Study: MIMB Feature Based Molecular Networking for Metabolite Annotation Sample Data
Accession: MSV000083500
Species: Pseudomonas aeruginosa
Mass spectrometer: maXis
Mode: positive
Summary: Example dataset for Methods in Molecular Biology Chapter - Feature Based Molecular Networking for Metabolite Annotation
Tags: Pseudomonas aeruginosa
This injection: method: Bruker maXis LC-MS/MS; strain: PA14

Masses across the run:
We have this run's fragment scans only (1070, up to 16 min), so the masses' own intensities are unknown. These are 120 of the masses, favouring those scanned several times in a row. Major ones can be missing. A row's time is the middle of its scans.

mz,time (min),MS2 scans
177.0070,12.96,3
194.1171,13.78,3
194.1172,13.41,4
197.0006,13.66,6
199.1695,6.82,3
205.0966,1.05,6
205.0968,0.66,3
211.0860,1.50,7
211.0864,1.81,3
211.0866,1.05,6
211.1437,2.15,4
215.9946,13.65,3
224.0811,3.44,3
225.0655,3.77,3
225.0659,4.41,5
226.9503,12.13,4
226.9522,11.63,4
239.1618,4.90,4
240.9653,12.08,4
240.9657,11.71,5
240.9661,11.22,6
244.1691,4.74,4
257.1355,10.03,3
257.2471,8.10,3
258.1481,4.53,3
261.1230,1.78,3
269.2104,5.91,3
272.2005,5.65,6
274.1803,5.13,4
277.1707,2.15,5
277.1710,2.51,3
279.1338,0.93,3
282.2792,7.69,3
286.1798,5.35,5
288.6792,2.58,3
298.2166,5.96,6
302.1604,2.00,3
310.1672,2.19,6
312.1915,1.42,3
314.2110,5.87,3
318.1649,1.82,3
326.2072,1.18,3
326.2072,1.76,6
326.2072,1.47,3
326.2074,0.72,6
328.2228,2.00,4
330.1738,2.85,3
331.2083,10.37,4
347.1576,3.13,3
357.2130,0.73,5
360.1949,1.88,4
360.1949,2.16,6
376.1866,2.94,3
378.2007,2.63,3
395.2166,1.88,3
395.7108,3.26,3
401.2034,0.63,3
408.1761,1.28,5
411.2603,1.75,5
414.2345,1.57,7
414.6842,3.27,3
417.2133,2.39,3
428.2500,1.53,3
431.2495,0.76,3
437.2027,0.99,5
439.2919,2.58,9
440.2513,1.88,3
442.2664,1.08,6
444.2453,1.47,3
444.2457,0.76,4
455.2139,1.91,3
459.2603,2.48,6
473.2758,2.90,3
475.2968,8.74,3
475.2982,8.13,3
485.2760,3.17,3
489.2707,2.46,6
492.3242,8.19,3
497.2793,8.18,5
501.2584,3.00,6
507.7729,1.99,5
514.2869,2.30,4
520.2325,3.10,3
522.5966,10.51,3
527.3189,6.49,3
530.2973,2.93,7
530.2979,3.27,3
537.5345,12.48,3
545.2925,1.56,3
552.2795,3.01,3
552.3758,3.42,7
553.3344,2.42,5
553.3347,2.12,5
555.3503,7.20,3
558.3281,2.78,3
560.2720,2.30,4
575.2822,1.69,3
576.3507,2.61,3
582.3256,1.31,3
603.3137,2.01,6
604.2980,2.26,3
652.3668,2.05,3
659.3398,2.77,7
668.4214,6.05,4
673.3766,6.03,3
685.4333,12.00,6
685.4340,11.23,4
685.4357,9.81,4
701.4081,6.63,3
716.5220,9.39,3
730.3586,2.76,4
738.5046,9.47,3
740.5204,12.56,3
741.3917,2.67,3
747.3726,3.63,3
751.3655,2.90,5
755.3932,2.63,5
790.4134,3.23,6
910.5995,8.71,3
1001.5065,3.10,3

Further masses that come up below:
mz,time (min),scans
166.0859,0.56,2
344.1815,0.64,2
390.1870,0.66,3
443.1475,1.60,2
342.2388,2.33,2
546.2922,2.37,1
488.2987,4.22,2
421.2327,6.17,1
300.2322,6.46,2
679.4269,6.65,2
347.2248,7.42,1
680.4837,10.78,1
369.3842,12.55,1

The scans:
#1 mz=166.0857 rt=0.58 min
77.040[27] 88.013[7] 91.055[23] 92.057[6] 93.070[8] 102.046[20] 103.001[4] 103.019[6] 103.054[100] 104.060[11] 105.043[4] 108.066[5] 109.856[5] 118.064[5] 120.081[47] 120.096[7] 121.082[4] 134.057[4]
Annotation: Tentatively Phenylalanine, NC(Cc1ccccc1)C(=O)O (C9H11NO2, [M+H]+).
Ranked candidates for C9H11NO2 [M+H]+:
Phenylalanine, NC(Cc1ccccc1)C(=O)O 0.67
not listed 0.33
Peak formulas, by exact mass:
120.081 C8H10N+
103.054 C8H7+
102.046 C8H6+•
93.070 C7H9+
91.055 C7H7+

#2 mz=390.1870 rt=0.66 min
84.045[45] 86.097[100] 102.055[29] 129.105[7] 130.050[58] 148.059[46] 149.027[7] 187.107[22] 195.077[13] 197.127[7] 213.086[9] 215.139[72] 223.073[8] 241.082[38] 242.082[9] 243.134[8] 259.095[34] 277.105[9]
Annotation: Tentatively Glu-Leu-Glu, CC(C)CC(NC(=O)C(N)CCC(=O)O)C(=O)NC(CCC(=O)O)C(=O)O or a related isomer (C16H27N3O8, [M+H]+). Likely class: Polypeptides.
Peak formulas, by exact mass:
277.105 C10H17N2O7+
259.095 C13H13N3O3+•
243.134 C11H19N2O4+
242.082 C14H12NO3+
241.082 C10H13N2O5+
215.139 C10H19N2O3+
195.077 C9H11N2O3+
187.107 C8H15N2O3+
130.050 C5H8NO3+
102.055 C4H8NO2+
86.097 C5H12N+
84.045 C4H6NO+

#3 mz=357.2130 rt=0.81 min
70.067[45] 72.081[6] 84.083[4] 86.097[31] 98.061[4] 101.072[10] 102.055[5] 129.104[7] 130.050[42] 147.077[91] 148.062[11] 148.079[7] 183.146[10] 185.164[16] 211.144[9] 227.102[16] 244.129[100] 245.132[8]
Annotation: Tentatively Ile-Pro-Gln, CCC(C)C(N)C(=O)N1CCCC1C(=O)NC(CCC(N)=O)C(=O)O or a related isomer (C16H28N4O5, [M+H]+).
Ranked candidates for C16H28N4O5 [M+H]+:
Ile-Pro-Gln, CCC(C)C(N)C(=O)N1CCCC1C(=O)NC(CCC(N)=O)C(=O)O 0.38
Leu-Pro-Gln, CC(C)CC(N)C(=O)N1CCCC1C(=O)NC(CCC(N)=O)C(=O)O 0.20
not listed 0.42
Peak formulas, by exact mass:
244.129 C10H18N3O4+
227.102 C10H15N2O4+
211.144 C11H19N2O2+
185.164 C10H21N2O+
148.062 C5H10NO4+
147.077 C5H11N2O3+
130.050 C5H8NO3+
102.055 C4H8NO2+
101.072 C4H9N2O+
98.061 C5H8NO+
86.097 C5H12N+
72.081 C4H10N+

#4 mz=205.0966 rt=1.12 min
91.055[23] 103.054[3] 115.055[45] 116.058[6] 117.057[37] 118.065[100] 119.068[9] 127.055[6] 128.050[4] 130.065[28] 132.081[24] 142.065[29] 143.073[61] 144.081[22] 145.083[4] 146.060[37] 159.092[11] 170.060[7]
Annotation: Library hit: Tryptophan; C11H12N2O2; [M+H]+; NC(Cc1c[nH]c2ccccc12)C(=O)O. Compound class: Organoheterocyclic compounds > Indoles and derivatives.
Peak formulas, by exact mass:
170.060 C11H8NO+
159.092 C10H11N2+ tryptophan immonium
146.060 C9H8NO+
144.081 C10H10N+
143.073 C10H9N+•
142.065 C10H8N+
132.081 C9H10N+ from *Cc1c[nH]c2ccccc12
130.065 C9H8N+ indolylmethyl (quinolinium)
128.050 C9H6N+
127.055 C10H7+
118.065 C8H8N+ from *c1c[nH]c2ccccc12
117.057 C8H7N+•
115.055 C9H7+
103.054 C8H7+
91.055 C7H7+

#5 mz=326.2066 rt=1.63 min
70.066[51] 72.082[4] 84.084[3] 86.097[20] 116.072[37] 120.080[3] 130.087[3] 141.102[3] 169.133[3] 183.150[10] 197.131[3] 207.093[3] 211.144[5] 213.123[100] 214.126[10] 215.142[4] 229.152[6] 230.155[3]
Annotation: Tentatively Ile-Pro-Pro, CCC(C)C(N)C(=O)N1CCCC1C(=O)N1CCCC1C(=O)O or a related isomer (C16H27N3O4, [M+H]+). Likely class: Polypeptides.
Peak formulas, by exact mass:
213.123 C10H17N2O3+
211.144 C11H19N2O2+
183.150 C10H19N2O+
116.072 C5H10NO2+
86.097 C5H12N+
70.066 C4H8N+

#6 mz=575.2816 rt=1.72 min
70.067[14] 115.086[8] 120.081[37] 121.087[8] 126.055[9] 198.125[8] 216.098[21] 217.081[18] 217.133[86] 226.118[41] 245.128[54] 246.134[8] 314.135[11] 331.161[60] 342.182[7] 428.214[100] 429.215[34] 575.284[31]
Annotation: [M+H]+ of C27H38N6O8; probably NC(=O)CCC(NC(=O)C1CCCN1C(=O)C1CCCN1C(=O)C(N)Cc1ccccc1)C(=O)NC(CO)C(=O)O or a near isomer. Likely class: Polypeptides.
Peak formulas, by exact mass:
575.284 C27H39N6O8+ (precursor)
428.214 C18H30N5O7+
342.182 C19H24N3O3+
331.161 C13H23N4O6+
314.135 C13H20N3O6+
245.128 C14H17N2O2+
226.118 C10H16N3O3+
217.133 C13H17N2O+
217.081 C8H13N2O5+
216.098 C8H14N3O4+
126.055 C6H8NO2+
120.081 C8H10N+
115.086 C5H11N2O+

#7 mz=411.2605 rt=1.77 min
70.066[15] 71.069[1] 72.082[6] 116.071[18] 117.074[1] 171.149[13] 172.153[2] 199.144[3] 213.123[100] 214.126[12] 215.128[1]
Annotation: [M+H]+ of C20H34N4O5; probably CC(C)C(N)C(=O)NC(C(=O)N1CCCC1C(=O)N1CCCC1C(=O)O)C(C)C or a near isomer. Likely class: Polypeptides.
Peak formulas, by exact mass:
213.123 C10H17N2O3+
171.149 C9H19N2O+
116.071 C5H10NO2+
70.066 C4H8N+

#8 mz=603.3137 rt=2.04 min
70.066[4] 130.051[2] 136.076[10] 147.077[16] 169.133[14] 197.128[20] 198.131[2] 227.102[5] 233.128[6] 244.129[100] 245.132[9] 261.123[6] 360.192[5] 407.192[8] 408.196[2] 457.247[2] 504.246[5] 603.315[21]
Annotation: [M+H]+ of C29H42N6O8; probably CC(C)C(N)C(=O)N1CCCC1C(=O)NC(Cc1ccc(O)cc1)C(=O)N1CCCC1C(=O)NC(CCC(N)=O)C(=O)O or a near isomer. Likely class: Polypeptides.
Peak formulas, by exact mass:
603.315 C29H43N6O8+ (precursor)
504.246 C24H34N5O7+
407.192 C19H27N4O6+
360.192 C19H26N3O4+
261.123 C14H17N2O3+
244.129 C10H18N3O4+
233.128 C13H17N2O2+
227.102 C10H15N2O4+
197.128 C10H17N2O2+
169.133 C9H17N2O+
147.077 C5H11N2O3+
136.076 C8H10NO+
70.066 C4H8N+

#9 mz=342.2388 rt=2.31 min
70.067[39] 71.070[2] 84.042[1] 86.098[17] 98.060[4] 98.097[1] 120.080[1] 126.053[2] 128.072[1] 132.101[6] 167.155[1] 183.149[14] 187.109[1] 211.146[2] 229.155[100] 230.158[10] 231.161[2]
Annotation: Level 2: diprotin A | C17H31N3O4 | [M+H]+ | CCC(C)C(N)C(=O)N1CCCC1C(=O)NC(C(=O)O)C(C)CC Stereochemistry is not determined.
Peak formulas, by exact mass:
229.155 C11H21N2O3+
183.149 C10H19N2O+
98.060 C5H8NO+

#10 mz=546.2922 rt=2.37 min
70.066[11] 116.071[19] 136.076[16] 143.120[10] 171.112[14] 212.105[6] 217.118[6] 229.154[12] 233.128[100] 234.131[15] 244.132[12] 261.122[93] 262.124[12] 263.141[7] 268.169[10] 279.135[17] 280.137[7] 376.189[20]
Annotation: Tentatively CC(N)C(=O)NC(C(=O)N1CCCC1C(=O)NC(Cc1ccc(O)cc1)C(=O)N1CCCC1C(=O)O)C(C)C or a related isomer (C27H39N5O7, [M+H]+). Likely class: Polypeptides.
Peak formulas, by exact mass:
279.135 C14H19N2O4+
263.141 C14H19N2O3+
233.128 C13H17N2O2+
229.154 C11H21N2O3+
217.118 C9H17N2O4+
171.112 C8H15N2O2+
136.076 C8H10NO+
116.071 C5H10NO2+
70.066 C4H8N+

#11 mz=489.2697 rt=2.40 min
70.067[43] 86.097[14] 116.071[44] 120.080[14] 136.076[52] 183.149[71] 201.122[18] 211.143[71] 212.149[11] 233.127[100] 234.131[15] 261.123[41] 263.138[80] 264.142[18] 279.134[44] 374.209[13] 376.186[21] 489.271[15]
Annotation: Tentatively CC(C)CC(N)C(=O)N1CCCC1C(=O)NC(Cc1ccc(O)cc1)C(=O)N1CCCC1C(=O)O or a related isomer (C25H36N4O6, [M+H]+). Likely class: Polypeptides.
Peak formulas, by exact mass:
489.271 C25H37N4O6+ (precursor)
376.186 C19H26N3O5+
279.134 C14H19N2O4+
263.138 C14H19N2O3+
261.123 C14H17N2O3+
233.127 C13H17N2O2+
211.143 C11H19N2O2+
201.122 C9H17N2O3+
183.149 C10H19N2O+
136.076 C8H10NO+
120.080 C8H10N+
116.071 C5H10NO2+
86.097 C5H12N+

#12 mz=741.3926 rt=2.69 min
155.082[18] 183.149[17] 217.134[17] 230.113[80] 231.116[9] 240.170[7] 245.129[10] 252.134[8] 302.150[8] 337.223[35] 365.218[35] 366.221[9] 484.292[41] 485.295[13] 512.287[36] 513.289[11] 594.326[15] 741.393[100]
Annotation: Tentatively CCC(C)C(NC(=O)C1CCCN1C(=O)CNC(=O)C1CCCN1C(=O)C(N)Cc1ccccc1)C(=O)N1CCCC1C(=O)NC(CC(N)=O)C(=O)O or a related isomer (C36H52N8O9, [M+H]+).
Peak formulas, by exact mass:
741.393 C36H53N8O9+ (precursor)
302.150 C16H20N3O3+
252.134 C12H18N3O3+
245.129 C14H17N2O2+
230.113 C9H16N3O4+
217.134 C13H17N2O+
183.149 C10H19N2O+
155.082 C7H11N2O2+

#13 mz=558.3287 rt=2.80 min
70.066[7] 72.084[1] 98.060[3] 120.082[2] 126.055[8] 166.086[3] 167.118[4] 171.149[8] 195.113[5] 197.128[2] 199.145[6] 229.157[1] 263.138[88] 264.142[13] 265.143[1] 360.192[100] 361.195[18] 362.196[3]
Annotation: [M+H]+ of C29H43N5O6; probably CC(C)C(N)C(=O)NC(C(=O)N1CCCC1C(=O)N1CCCC1C(=O)NC(Cc1ccccc1)C(=O)O)C(C)C or a near isomer.
Peak formulas, by exact mass:
360.192 C19H26N3O4+
263.138 C14H19N2O3+
199.145 C10H19N2O2+
195.113 C10H15N2O2+
171.149 C9H19N2O+
167.118 C9H15N2O+
126.055 C6H8NO2+
70.066 C4H8N+

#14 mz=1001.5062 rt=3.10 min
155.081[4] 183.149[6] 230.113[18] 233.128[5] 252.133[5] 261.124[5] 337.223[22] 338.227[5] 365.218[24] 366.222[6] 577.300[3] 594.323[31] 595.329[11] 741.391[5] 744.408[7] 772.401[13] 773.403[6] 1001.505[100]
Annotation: Tentatively CCC(C)C(NC(=O)C1CCCN1C(=O)CNC(=O)C1CCCN1C(=O)C(Cc1ccccc1)NC(=O)C1CCCN1C(=O)C(N)Cc1ccc(O)cc1)C(=O)N1CCCC1C(=O)NC(CC(N)=O)C(=O)O or a related isomer (C50H68N10O12, [M+H]+). Likely class: Carboxylic acids and derivatives.
Ranked candidates for C50H68N10O12 [M+H]+:
CCC(C)C(NC(=O)C1CCCN1C(=O)CNC(=O)C1CCCN1C(=O)C(Cc1ccccc1)NC(=O)C1CCCN1C(=O)C(N)Cc1ccc(O)cc1)C(=O)N1CCCC1C(=O)NC(CC(N)=O)C(=O)O 0.38
not listed 0.62
Peak formulas, by exact mass:
1001.505 C50H69N10O12+ (precursor)
261.124 C14H17N2O3+
230.113 C9H16N3O4+
183.149 C10H19N2O+
155.081 C7H11N2O2+

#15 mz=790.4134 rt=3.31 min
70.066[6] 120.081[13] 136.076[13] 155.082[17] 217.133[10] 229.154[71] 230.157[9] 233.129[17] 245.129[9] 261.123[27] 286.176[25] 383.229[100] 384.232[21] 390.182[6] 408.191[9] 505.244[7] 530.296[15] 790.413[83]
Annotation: [M+H]+ of C41H55N7O9; probably CCC(C)C(NC(=O)C1CCCN1C(=O)CNC(=O)C1CCCN1C(=O)C(Cc1ccccc1)NC(=O)C1CCCN1C(=O)C(N)Cc1ccc(O)cc1)C(=O)O or a near isomer.
Peak formulas, by exact mass:
790.413 C41H56N7O9+ (precursor)
390.182 C23H24N3O3+
286.176 C13H24N3O4+
261.123 C14H17N2O3+
245.129 C14H17N2O2+
233.129 C13H17N2O2+
229.154 C11H21N2O3+
217.133 C13H17N2O+
155.082 C7H11N2O2+
136.076 C8H10NO+
120.081 C8H10N+

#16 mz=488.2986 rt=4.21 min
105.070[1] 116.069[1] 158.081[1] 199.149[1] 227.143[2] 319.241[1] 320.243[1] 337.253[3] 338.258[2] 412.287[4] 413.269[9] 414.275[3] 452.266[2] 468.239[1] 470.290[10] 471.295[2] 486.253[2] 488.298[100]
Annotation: Tentatively glycocholic acid, CC(CCC(=O)NCC(=O)O)C1CCC2C3C(O)CC4CC(O)CCC4(C)C3CC(O)C12C (C26H43NO6, [M+Na]+). Likely class: Steroids and steroid derivatives.
Ranked candidates for C26H43NO6 [M+Na]+:
glycocholic acid, CC(CCC(=O)NCC(=O)O)C1CCC2C3C(O)CC4CC(O)CCC4(C)C3CC(O)C12C 0.60
CC(CCC(=O)NCC(=O)O)C1CCC2C3(O)CCC4CC(O)CCC4(C)C3CC(O)C12C 0.04
not listed 0.36
Peak formulas, by exact mass:
488.298 C26H43NNaO6+ (precursor)
470.290 C26H41NNaO5+
413.269 C26H37O4+
412.287 C26H38NO3+
338.258 C22H35NaO+•
320.243 C16H34NO5+
227.143 C16H19O+
199.149 C15H19+
158.081 C7H12NO3+
105.070 C8H9+

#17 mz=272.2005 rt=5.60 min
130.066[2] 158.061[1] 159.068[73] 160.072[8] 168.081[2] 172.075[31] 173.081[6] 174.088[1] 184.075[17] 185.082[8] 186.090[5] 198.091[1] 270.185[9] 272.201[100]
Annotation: [M+H]+ of C18H25NO; probably 2-Nonylquinolin-4(1h)-One, CCCCCCCCCc1cc(=O)c2ccccc2[nH]1 or a near isomer. Likely class: Quinolines and derivatives.
Ranked candidates for C18H25NO [M+H]+:
2-Nonylquinolin-4(1h)-One, CCCCCCCCCc1cc(=O)c2ccccc2[nH]1 0.33
3-methyl-2-octyl-1H-quinolin-4-one, CCCCCCCCc1[nH]c2ccccc2c(=O)c1C 0.04
not listed 0.63
Peak formulas, by exact mass:
272.201 C18H26NO+ (precursor)
172.075 C11H10NO+
159.068 C10H9NO+•

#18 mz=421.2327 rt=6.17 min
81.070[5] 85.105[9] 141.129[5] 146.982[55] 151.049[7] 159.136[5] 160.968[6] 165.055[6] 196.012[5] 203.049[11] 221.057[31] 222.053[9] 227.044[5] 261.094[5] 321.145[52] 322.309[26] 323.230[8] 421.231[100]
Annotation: Tentatively Tri(butoxyethyl)phosphate, CCCCOCCOP(=O)(OCCOCCCC)OCCOCCCC (C18H39O7P, [M+Na]+). Likely class: Organic phosphoric acids and derivatives.
Ranked candidates for C18H39O7P [M+Na]+:
Tri(butoxyethyl)phosphate, CCCCOCCOP(=O)(OCCOCCCC)OCCOCCCC 0.63
not listed 0.37
Peak formulas, by exact mass:
421.231 C18H39NaO7P+ (precursor)
321.145 C12H27NaO6P+
165.055 C9H9O3+
146.982 C2H5NaO4P+
81.070 C6H9+

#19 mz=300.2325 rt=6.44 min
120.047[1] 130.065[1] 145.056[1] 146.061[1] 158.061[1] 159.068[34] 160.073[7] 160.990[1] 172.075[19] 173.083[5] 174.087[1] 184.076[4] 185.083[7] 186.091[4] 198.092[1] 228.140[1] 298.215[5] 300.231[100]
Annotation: Tentatively 2-Undecyl-4(1H)-quinolinone, CCCCCCCCCCCc1cc(=O)c2ccccc2[nH]1 or a related isomer (C20H29NO, [M+H]+). Likely class: Quinolines and derivatives.
Peak formulas, by exact mass:
300.231 C20H30NO+ (precursor)
186.091 C12H12NO+
173.083 C11H11NO+•
172.075 C11H10NO+
159.068 C10H9NO+•

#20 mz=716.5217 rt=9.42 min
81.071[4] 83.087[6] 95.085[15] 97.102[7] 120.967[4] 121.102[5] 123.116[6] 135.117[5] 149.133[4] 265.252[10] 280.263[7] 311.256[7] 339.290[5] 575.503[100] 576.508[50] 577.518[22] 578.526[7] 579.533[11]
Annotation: phosphatidylethanolamine; PE 34:2; C39H74NO8P; [M+H]+. Only the total of carbons and double bonds is known.
Peak formulas, by exact mass:
579.533 C37H71O4+
577.518 C37H69O4+
576.508 C33H71NO4P+
575.503 C37H67O4+
339.290 C21H39O3+
280.263 C18H34NO+
265.252 C18H33O+
135.117 C10H15+
123.116 C9H15+
97.102 C7H13+
95.085 C7H11+
81.071 C6H9+

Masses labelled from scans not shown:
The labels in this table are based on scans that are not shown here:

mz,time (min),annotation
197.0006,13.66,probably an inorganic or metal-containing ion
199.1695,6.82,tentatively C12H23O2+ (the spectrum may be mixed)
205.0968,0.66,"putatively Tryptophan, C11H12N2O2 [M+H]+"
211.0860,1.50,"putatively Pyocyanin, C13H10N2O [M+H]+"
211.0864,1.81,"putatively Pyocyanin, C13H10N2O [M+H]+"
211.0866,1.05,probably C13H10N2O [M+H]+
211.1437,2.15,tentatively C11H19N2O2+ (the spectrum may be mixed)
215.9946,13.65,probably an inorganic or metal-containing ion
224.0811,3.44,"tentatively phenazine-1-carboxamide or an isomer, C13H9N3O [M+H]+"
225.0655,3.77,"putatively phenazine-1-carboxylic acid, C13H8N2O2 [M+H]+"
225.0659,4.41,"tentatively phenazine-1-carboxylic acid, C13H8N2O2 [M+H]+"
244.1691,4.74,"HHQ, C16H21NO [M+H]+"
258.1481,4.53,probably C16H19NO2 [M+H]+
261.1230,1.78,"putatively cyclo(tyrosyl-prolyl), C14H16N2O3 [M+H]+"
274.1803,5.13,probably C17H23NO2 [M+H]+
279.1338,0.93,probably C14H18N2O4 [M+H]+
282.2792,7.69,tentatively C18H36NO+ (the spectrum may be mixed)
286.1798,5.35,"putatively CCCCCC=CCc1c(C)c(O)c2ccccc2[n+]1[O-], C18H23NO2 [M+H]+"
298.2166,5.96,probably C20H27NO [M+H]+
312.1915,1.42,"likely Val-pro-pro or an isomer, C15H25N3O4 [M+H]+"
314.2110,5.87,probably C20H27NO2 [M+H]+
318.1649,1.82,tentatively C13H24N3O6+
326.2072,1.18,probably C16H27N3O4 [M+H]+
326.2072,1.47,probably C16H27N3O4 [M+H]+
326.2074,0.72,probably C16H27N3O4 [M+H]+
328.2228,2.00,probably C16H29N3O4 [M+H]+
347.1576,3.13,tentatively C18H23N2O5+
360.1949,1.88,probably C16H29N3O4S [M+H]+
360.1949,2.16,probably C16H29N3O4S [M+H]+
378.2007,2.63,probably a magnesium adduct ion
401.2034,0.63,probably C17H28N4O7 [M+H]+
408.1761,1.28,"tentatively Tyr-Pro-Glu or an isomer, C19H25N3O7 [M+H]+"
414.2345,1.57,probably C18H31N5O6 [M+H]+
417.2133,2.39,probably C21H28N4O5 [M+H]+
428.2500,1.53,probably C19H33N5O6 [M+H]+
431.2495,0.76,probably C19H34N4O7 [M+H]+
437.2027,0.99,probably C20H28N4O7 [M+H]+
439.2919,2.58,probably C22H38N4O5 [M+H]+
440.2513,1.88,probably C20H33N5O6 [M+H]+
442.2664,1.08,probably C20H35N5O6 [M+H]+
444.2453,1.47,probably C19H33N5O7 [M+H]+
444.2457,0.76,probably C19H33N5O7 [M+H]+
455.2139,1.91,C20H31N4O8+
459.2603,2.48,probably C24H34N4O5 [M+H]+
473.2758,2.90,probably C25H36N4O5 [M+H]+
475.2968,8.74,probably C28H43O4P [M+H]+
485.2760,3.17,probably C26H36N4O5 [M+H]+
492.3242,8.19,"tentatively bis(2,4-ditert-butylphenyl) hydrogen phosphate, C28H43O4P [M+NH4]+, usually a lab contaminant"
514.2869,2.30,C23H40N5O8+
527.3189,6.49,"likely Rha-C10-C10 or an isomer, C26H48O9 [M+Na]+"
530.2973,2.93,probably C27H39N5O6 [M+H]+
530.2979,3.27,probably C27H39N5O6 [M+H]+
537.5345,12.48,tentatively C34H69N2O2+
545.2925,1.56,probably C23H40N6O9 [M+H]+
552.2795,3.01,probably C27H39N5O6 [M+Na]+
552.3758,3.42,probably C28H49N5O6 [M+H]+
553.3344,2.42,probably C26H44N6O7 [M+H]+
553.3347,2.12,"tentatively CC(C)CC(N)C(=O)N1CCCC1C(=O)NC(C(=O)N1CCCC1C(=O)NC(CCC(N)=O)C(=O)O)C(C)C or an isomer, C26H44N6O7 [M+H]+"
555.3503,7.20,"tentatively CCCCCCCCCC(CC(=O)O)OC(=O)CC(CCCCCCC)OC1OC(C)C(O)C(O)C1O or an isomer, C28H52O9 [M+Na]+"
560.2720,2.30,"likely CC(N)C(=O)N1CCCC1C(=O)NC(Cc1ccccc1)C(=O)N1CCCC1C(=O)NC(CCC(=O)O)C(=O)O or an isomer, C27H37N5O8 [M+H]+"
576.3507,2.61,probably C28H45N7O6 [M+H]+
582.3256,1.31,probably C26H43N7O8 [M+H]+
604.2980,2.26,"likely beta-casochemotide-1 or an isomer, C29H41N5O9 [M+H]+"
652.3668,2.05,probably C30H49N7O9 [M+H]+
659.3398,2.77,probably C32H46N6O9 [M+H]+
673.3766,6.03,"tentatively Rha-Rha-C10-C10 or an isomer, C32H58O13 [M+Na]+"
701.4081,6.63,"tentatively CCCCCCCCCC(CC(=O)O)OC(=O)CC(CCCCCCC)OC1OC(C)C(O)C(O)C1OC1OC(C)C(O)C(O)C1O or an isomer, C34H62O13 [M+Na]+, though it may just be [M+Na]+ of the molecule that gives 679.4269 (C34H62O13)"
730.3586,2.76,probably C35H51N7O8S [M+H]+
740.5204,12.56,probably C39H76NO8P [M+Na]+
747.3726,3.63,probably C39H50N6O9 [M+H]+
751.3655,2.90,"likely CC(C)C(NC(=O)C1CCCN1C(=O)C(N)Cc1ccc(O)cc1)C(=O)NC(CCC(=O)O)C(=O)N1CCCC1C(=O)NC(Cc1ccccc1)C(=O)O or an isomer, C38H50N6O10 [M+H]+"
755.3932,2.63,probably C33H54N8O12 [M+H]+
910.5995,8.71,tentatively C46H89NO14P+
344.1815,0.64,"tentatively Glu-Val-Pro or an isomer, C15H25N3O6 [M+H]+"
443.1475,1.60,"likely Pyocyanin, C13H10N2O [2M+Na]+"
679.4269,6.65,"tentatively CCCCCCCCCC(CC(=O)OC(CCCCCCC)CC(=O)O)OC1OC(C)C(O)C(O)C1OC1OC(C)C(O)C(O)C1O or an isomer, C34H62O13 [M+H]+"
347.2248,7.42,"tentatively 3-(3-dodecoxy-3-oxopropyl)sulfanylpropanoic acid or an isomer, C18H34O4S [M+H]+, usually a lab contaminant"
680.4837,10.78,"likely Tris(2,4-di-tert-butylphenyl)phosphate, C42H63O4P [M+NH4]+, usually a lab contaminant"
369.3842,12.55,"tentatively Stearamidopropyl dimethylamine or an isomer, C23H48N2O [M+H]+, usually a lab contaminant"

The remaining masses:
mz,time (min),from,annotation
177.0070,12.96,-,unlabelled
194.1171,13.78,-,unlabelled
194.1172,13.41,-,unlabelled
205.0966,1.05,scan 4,"putatively Tryptophan, C11H12N2O2 [M+H]+"
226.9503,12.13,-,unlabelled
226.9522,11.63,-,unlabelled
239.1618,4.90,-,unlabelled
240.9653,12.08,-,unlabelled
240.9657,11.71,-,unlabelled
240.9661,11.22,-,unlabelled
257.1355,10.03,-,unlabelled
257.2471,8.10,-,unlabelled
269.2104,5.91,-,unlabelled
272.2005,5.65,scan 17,"likely 2-Nonylquinolin-4(1h)-One or an isomer, C18H25NO [M+H]+"
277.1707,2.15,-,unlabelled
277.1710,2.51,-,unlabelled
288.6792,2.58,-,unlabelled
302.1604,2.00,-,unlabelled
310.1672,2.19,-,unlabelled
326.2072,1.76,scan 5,"tentatively Ile-Pro-Pro or an isomer, C16H27N3O4 [M+H]+"
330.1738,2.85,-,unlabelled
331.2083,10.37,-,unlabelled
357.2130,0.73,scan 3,"tentatively Ile-Pro-Gln or an isomer, C16H28N4O5 [M+H]+"
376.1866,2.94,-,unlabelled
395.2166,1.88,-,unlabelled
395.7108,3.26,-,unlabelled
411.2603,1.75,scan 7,"likely CC(C)C(N)C(=O)NC(C(=O)N1CCCC1C(=O)N1CCCC1C(=O)O)C(C)C or an isomer, C20H34N4O5 [M+H]+"
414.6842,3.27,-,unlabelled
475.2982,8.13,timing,"probably [M+H]+ of the molecule that gives 492.3242 (C28H43O4P), usually a lab contaminant"
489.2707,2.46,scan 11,"tentatively CC(C)CC(N)C(=O)N1CCCC1C(=O)NC(Cc1ccc(O)cc1)C(=O)N1CCCC1C(=O)O or an isomer, C25H36N4O6 [M+H]+"
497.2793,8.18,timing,"probably [M+Na]+ of the molecule that gives 492.3242 (C28H43O4P), usually a lab contaminant"
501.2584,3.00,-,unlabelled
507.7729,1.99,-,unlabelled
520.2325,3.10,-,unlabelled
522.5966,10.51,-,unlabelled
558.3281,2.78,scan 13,"likely CC(C)C(N)C(=O)NC(C(=O)N1CCCC1C(=O)N1CCCC1C(=O)NC(Cc1ccccc1)C(=O)O)C(C)C or an isomer, C29H43N5O6 [M+H]+"
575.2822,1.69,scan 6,"likely NC(=O)CCC(NC(=O)C1CCCN1C(=O)C1CCCN1C(=O)C(N)Cc1ccccc1)C(=O)NC(CO)C(=O)O or an isomer, C27H38N6O8 [M+H]+"
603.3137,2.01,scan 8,"likely CC(C)C(N)C(=O)N1CCCC1C(=O)NC(Cc1ccc(O)cc1)C(=O)N1CCCC1C(=O)NC(CCC(N)=O)C(=O)O or an isomer, C29H42N6O8 [M+H]+"
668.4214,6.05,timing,probably [M+NH4]+ of the molecule that gives 673.3766 (tentatively Rha-Rha-C10-C10 or an isomer)
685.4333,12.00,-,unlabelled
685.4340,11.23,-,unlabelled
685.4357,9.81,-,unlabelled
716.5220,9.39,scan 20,"PE 34:2, C39H74NO8P [M+H]+"
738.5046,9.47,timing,probably [M+Na]+ of the molecule that gives 716.5220 (PE 34:2)
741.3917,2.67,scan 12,"tentatively CCC(C)C(NC(=O)C1CCCN1C(=O)CNC(=O)C1CCCN1C(=O)C(N)Cc1ccccc1)C(=O)N1CCCC1C(=O)NC(CC(N)=O)C(=O)O or an isomer, C36H52N8O9 [M+H]+"
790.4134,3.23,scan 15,"likely CCC(C)C(NC(=O)C1CCCN1C(=O)CNC(=O)C1CCCN1C(=O)C(Cc1ccccc1)NC(=O)C1CCCN1C(=O)C(N)Cc1ccc(O)cc1)C(=O)O or an isomer, C41H55N7O9 [M+H]+"
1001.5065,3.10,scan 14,"tentatively CCC(C)C(NC(=O)C1CCCN1C(=O)CNC(=O)C1CCCN1C(=O)C(Cc1ccccc1)NC(=O)C1CCCN1C(=O)C(N)Cc1ccc(O)cc1)C(=O)N1CCCC1C(=O)NC(CC(N)=O)C(=O)O or an isomer, C50H68N10O12 [M+H]+"
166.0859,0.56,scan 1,"tentatively Phenylalanine, C9H11NO2 [M+H]+"
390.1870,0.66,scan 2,"tentatively Glu-Leu-Glu or an isomer, C16H27N3O8 [M+H]+"
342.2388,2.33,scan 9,"putatively diprotin A or an isomer, C17H31N3O4 [M+H]+"
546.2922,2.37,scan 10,"tentatively CC(N)C(=O)NC(C(=O)N1CCCC1C(=O)NC(Cc1ccc(O)cc1)C(=O)N1CCCC1C(=O)O)C(C)C or an isomer, C27H39N5O7 [M+H]+"
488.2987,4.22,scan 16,"tentatively glycocholic acid, C26H43NO6 [M+Na]+"
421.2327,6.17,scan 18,"tentatively Tri(butoxyethyl)phosphate, C18H39O7P [M+Na]+, usually a lab contaminant"
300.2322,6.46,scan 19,"tentatively 2-Undecyl-4(1H)-quinolinone or an isomer, C20H29NO [M+H]+"

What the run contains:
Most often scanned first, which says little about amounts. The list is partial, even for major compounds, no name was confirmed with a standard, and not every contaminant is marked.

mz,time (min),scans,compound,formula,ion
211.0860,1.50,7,putatively Pyocyanin,C13H10N2O,[M+H]+
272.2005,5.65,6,likely 2-Nonylquinolin-4(1h)-One or an isomer,C18H25NO,[M+H]+
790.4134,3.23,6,likely CCC(C)C(NC(=O)C1CCCN1C(=O)CNC(=O)C1CCCN1C(=O)C(Cc1ccccc1)NC(=O)C1CCCN1C(=O)C(N)Cc1ccc(O)cc1)C(=O)O or an isomer,C41H55N7O9,[M+H]+
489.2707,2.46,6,tentatively CC(C)CC(N)C(=O)N1CCCC1C(=O)NC(Cc1ccc(O)cc1)C(=O)N1CCCC1C(=O)O or an isomer,C25H36N4O6,[M+H]+
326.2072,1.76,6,tentatively Ile-Pro-Pro or an isomer,C16H27N3O4,[M+H]+
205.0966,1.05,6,putatively Tryptophan,C11H12N2O2,[M+H]+
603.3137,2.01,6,likely CC(C)C(N)C(=O)N1CCCC1C(=O)NC(Cc1ccc(O)cc1)C(=O)N1CCCC1C(=O)NC(CCC(N)=O)C(=O)O or an isomer,C29H42N6O8,[M+H]+
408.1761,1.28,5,tentatively Tyr-Pro-Glu or an isomer,C19H25N3O7,[M+H]+
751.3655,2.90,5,likely CC(C)C(NC(=O)C1CCCN1C(=O)C(N)Cc1ccc(O)cc1)C(=O)NC(CCC(=O)O)C(=O)N1CCCC1C(=O)NC(Cc1ccccc1)C(=O)O or an isomer,C38H50N6O10,[M+H]+
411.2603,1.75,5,likely CC(C)C(N)C(=O)NC(C(=O)N1CCCC1C(=O)N1CCCC1C(=O)O)C(C)C or an isomer,C20H34N4O5,[M+H]+
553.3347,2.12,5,tentatively CC(C)CC(N)C(=O)N1CCCC1C(=O)NC(C(=O)N1CCCC1C(=O)NC(CCC(N)=O)C(=O)O)C(C)C or an isomer,C26H44N6O7,[M+H]+
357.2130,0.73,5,tentatively Ile-Pro-Gln or an isomer,C16H28N4O5,[M+H]+
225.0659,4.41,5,tentatively phenazine-1-carboxylic acid,C13H8N2O2,[M+H]+
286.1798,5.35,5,putatively CCCCCC=CCc1c(C)c(O)c2ccccc2[n+]1[O-],C18H23NO2,[M+H]+
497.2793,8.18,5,"tentatively bis(2,4-ditert-butylphenyl) hydrogen phosphate, usually a lab contaminant",C28H43O4P,probably [M+Na]+
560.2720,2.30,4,likely CC(N)C(=O)N1CCCC1C(=O)NC(Cc1ccccc1)C(=O)N1CCCC1C(=O)NC(CCC(=O)O)C(=O)O or an isomer,C27H37N5O8,[M+H]+
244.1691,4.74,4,HHQ,C16H21NO,[M+H]+
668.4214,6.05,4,tentatively Rha-Rha-C10-C10 or an isomer,C32H58O13,probably [M+NH4]+
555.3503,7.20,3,tentatively CCCCCCCCCC(CC(=O)O)OC(=O)CC(CCCCCCC)OC1OC(C)C(O)C(O)C1O or an isomer,C28H52O9,[M+Na]+
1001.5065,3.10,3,tentatively CCC(C)C(NC(=O)C1CCCN1C(=O)CNC(=O)C1CCCN1C(=O)C(Cc1ccccc1)NC(=O)C1CCCN1C(=O)C(N)Cc1ccc(O)cc1)C(=O)N1CCCC1C(=O)NC(CC(N)=O)C(=O)O or an isomer,C50H68N10O12,[M+H]+
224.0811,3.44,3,tentatively phenazine-1-carboxamide or an isomer,C13H9N3O,[M+H]+
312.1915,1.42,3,likely Val-pro-pro or an isomer,C15H25N3O4,[M+H]+
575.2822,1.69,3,likely NC(=O)CCC(NC(=O)C1CCCN1C(=O)C1CCCN1C(=O)C(N)Cc1ccccc1)C(=O)NC(CO)C(=O)O or an isomer,C27H38N6O8,[M+H]+
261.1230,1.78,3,putatively cyclo(tyrosyl-prolyl),C14H16N2O3,[M+H]+
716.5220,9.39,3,PE 34:2,C39H74NO8P,[M+H]+
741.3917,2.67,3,tentatively CCC(C)C(NC(=O)C1CCCN1C(=O)CNC(=O)C1CCCN1C(=O)C(N)Cc1ccccc1)C(=O)N1CCCC1C(=O)NC(CC(N)=O)C(=O)O or an isomer,C36H52N8O9,[M+H]+
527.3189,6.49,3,likely Rha-C10-C10 or an isomer,C26H48O9,[M+Na]+
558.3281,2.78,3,likely CC(C)C(N)C(=O)NC(C(=O)N1CCCC1C(=O)N1CCCC1C(=O)NC(Cc1ccccc1)C(=O)O)C(C)C or an isomer,C29H43N5O6,[M+H]+
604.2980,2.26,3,likely beta-casochemotide-1 or an isomer,C29H41N5O9,[M+H]+
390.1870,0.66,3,tentatively Glu-Leu-Glu or an isomer,C16H27N3O8,[M+H]+
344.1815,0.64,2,tentatively Glu-Val-Pro or an isomer,C15H25N3O6,[M+H]+
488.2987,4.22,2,tentatively glycocholic acid,C26H43NO6,[M+Na]+
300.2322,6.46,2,tentatively 2-Undecyl-4(1H)-quinolinone or an isomer,C20H29NO,[M+H]+
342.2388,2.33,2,putatively diprotin A or an isomer,C17H31N3O4,[M+H]+
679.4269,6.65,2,tentatively CCCCCCCCCC(CC(=O)OC(CCCCCCC)CC(=O)O)OC1OC(C)C(O)C(O)C1OC1OC(C)C(O)C(O)C1O or an isomer,C34H62O13,[M+H]+
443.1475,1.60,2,likely Pyocyanin,C13H10N2O,[2M+Na]+
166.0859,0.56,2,tentatively Phenylalanine,C9H11NO2,[M+H]+
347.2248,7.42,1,"tentatively 3-(3-dodecoxy-3-oxopropyl)sulfanylpropanoic acid or an isomer, usually a lab contaminant",C18H34O4S,[M+H]+
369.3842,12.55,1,"tentatively Stearamidopropyl dimethylamine or an isomer, usually a lab contaminant",C23H48N2O,[M+H]+
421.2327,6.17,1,"tentatively Tri(butoxyethyl)phosphate, usually a lab contaminant",C18H39O7P,[M+Na]+
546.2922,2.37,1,tentatively CC(N)C(=O)NC(C(=O)N1CCCC1C(=O)NC(Cc1ccc(O)cc1)C(=O)N1CCCC1C(=O)O)C(C)C or an isomer,C27H39N5O7,[M+H]+
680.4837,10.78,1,"likely Tris(2,4-di-tert-butylphenyl)phosphate, usually a lab contaminant",C42H63O4P,[M+NH4]+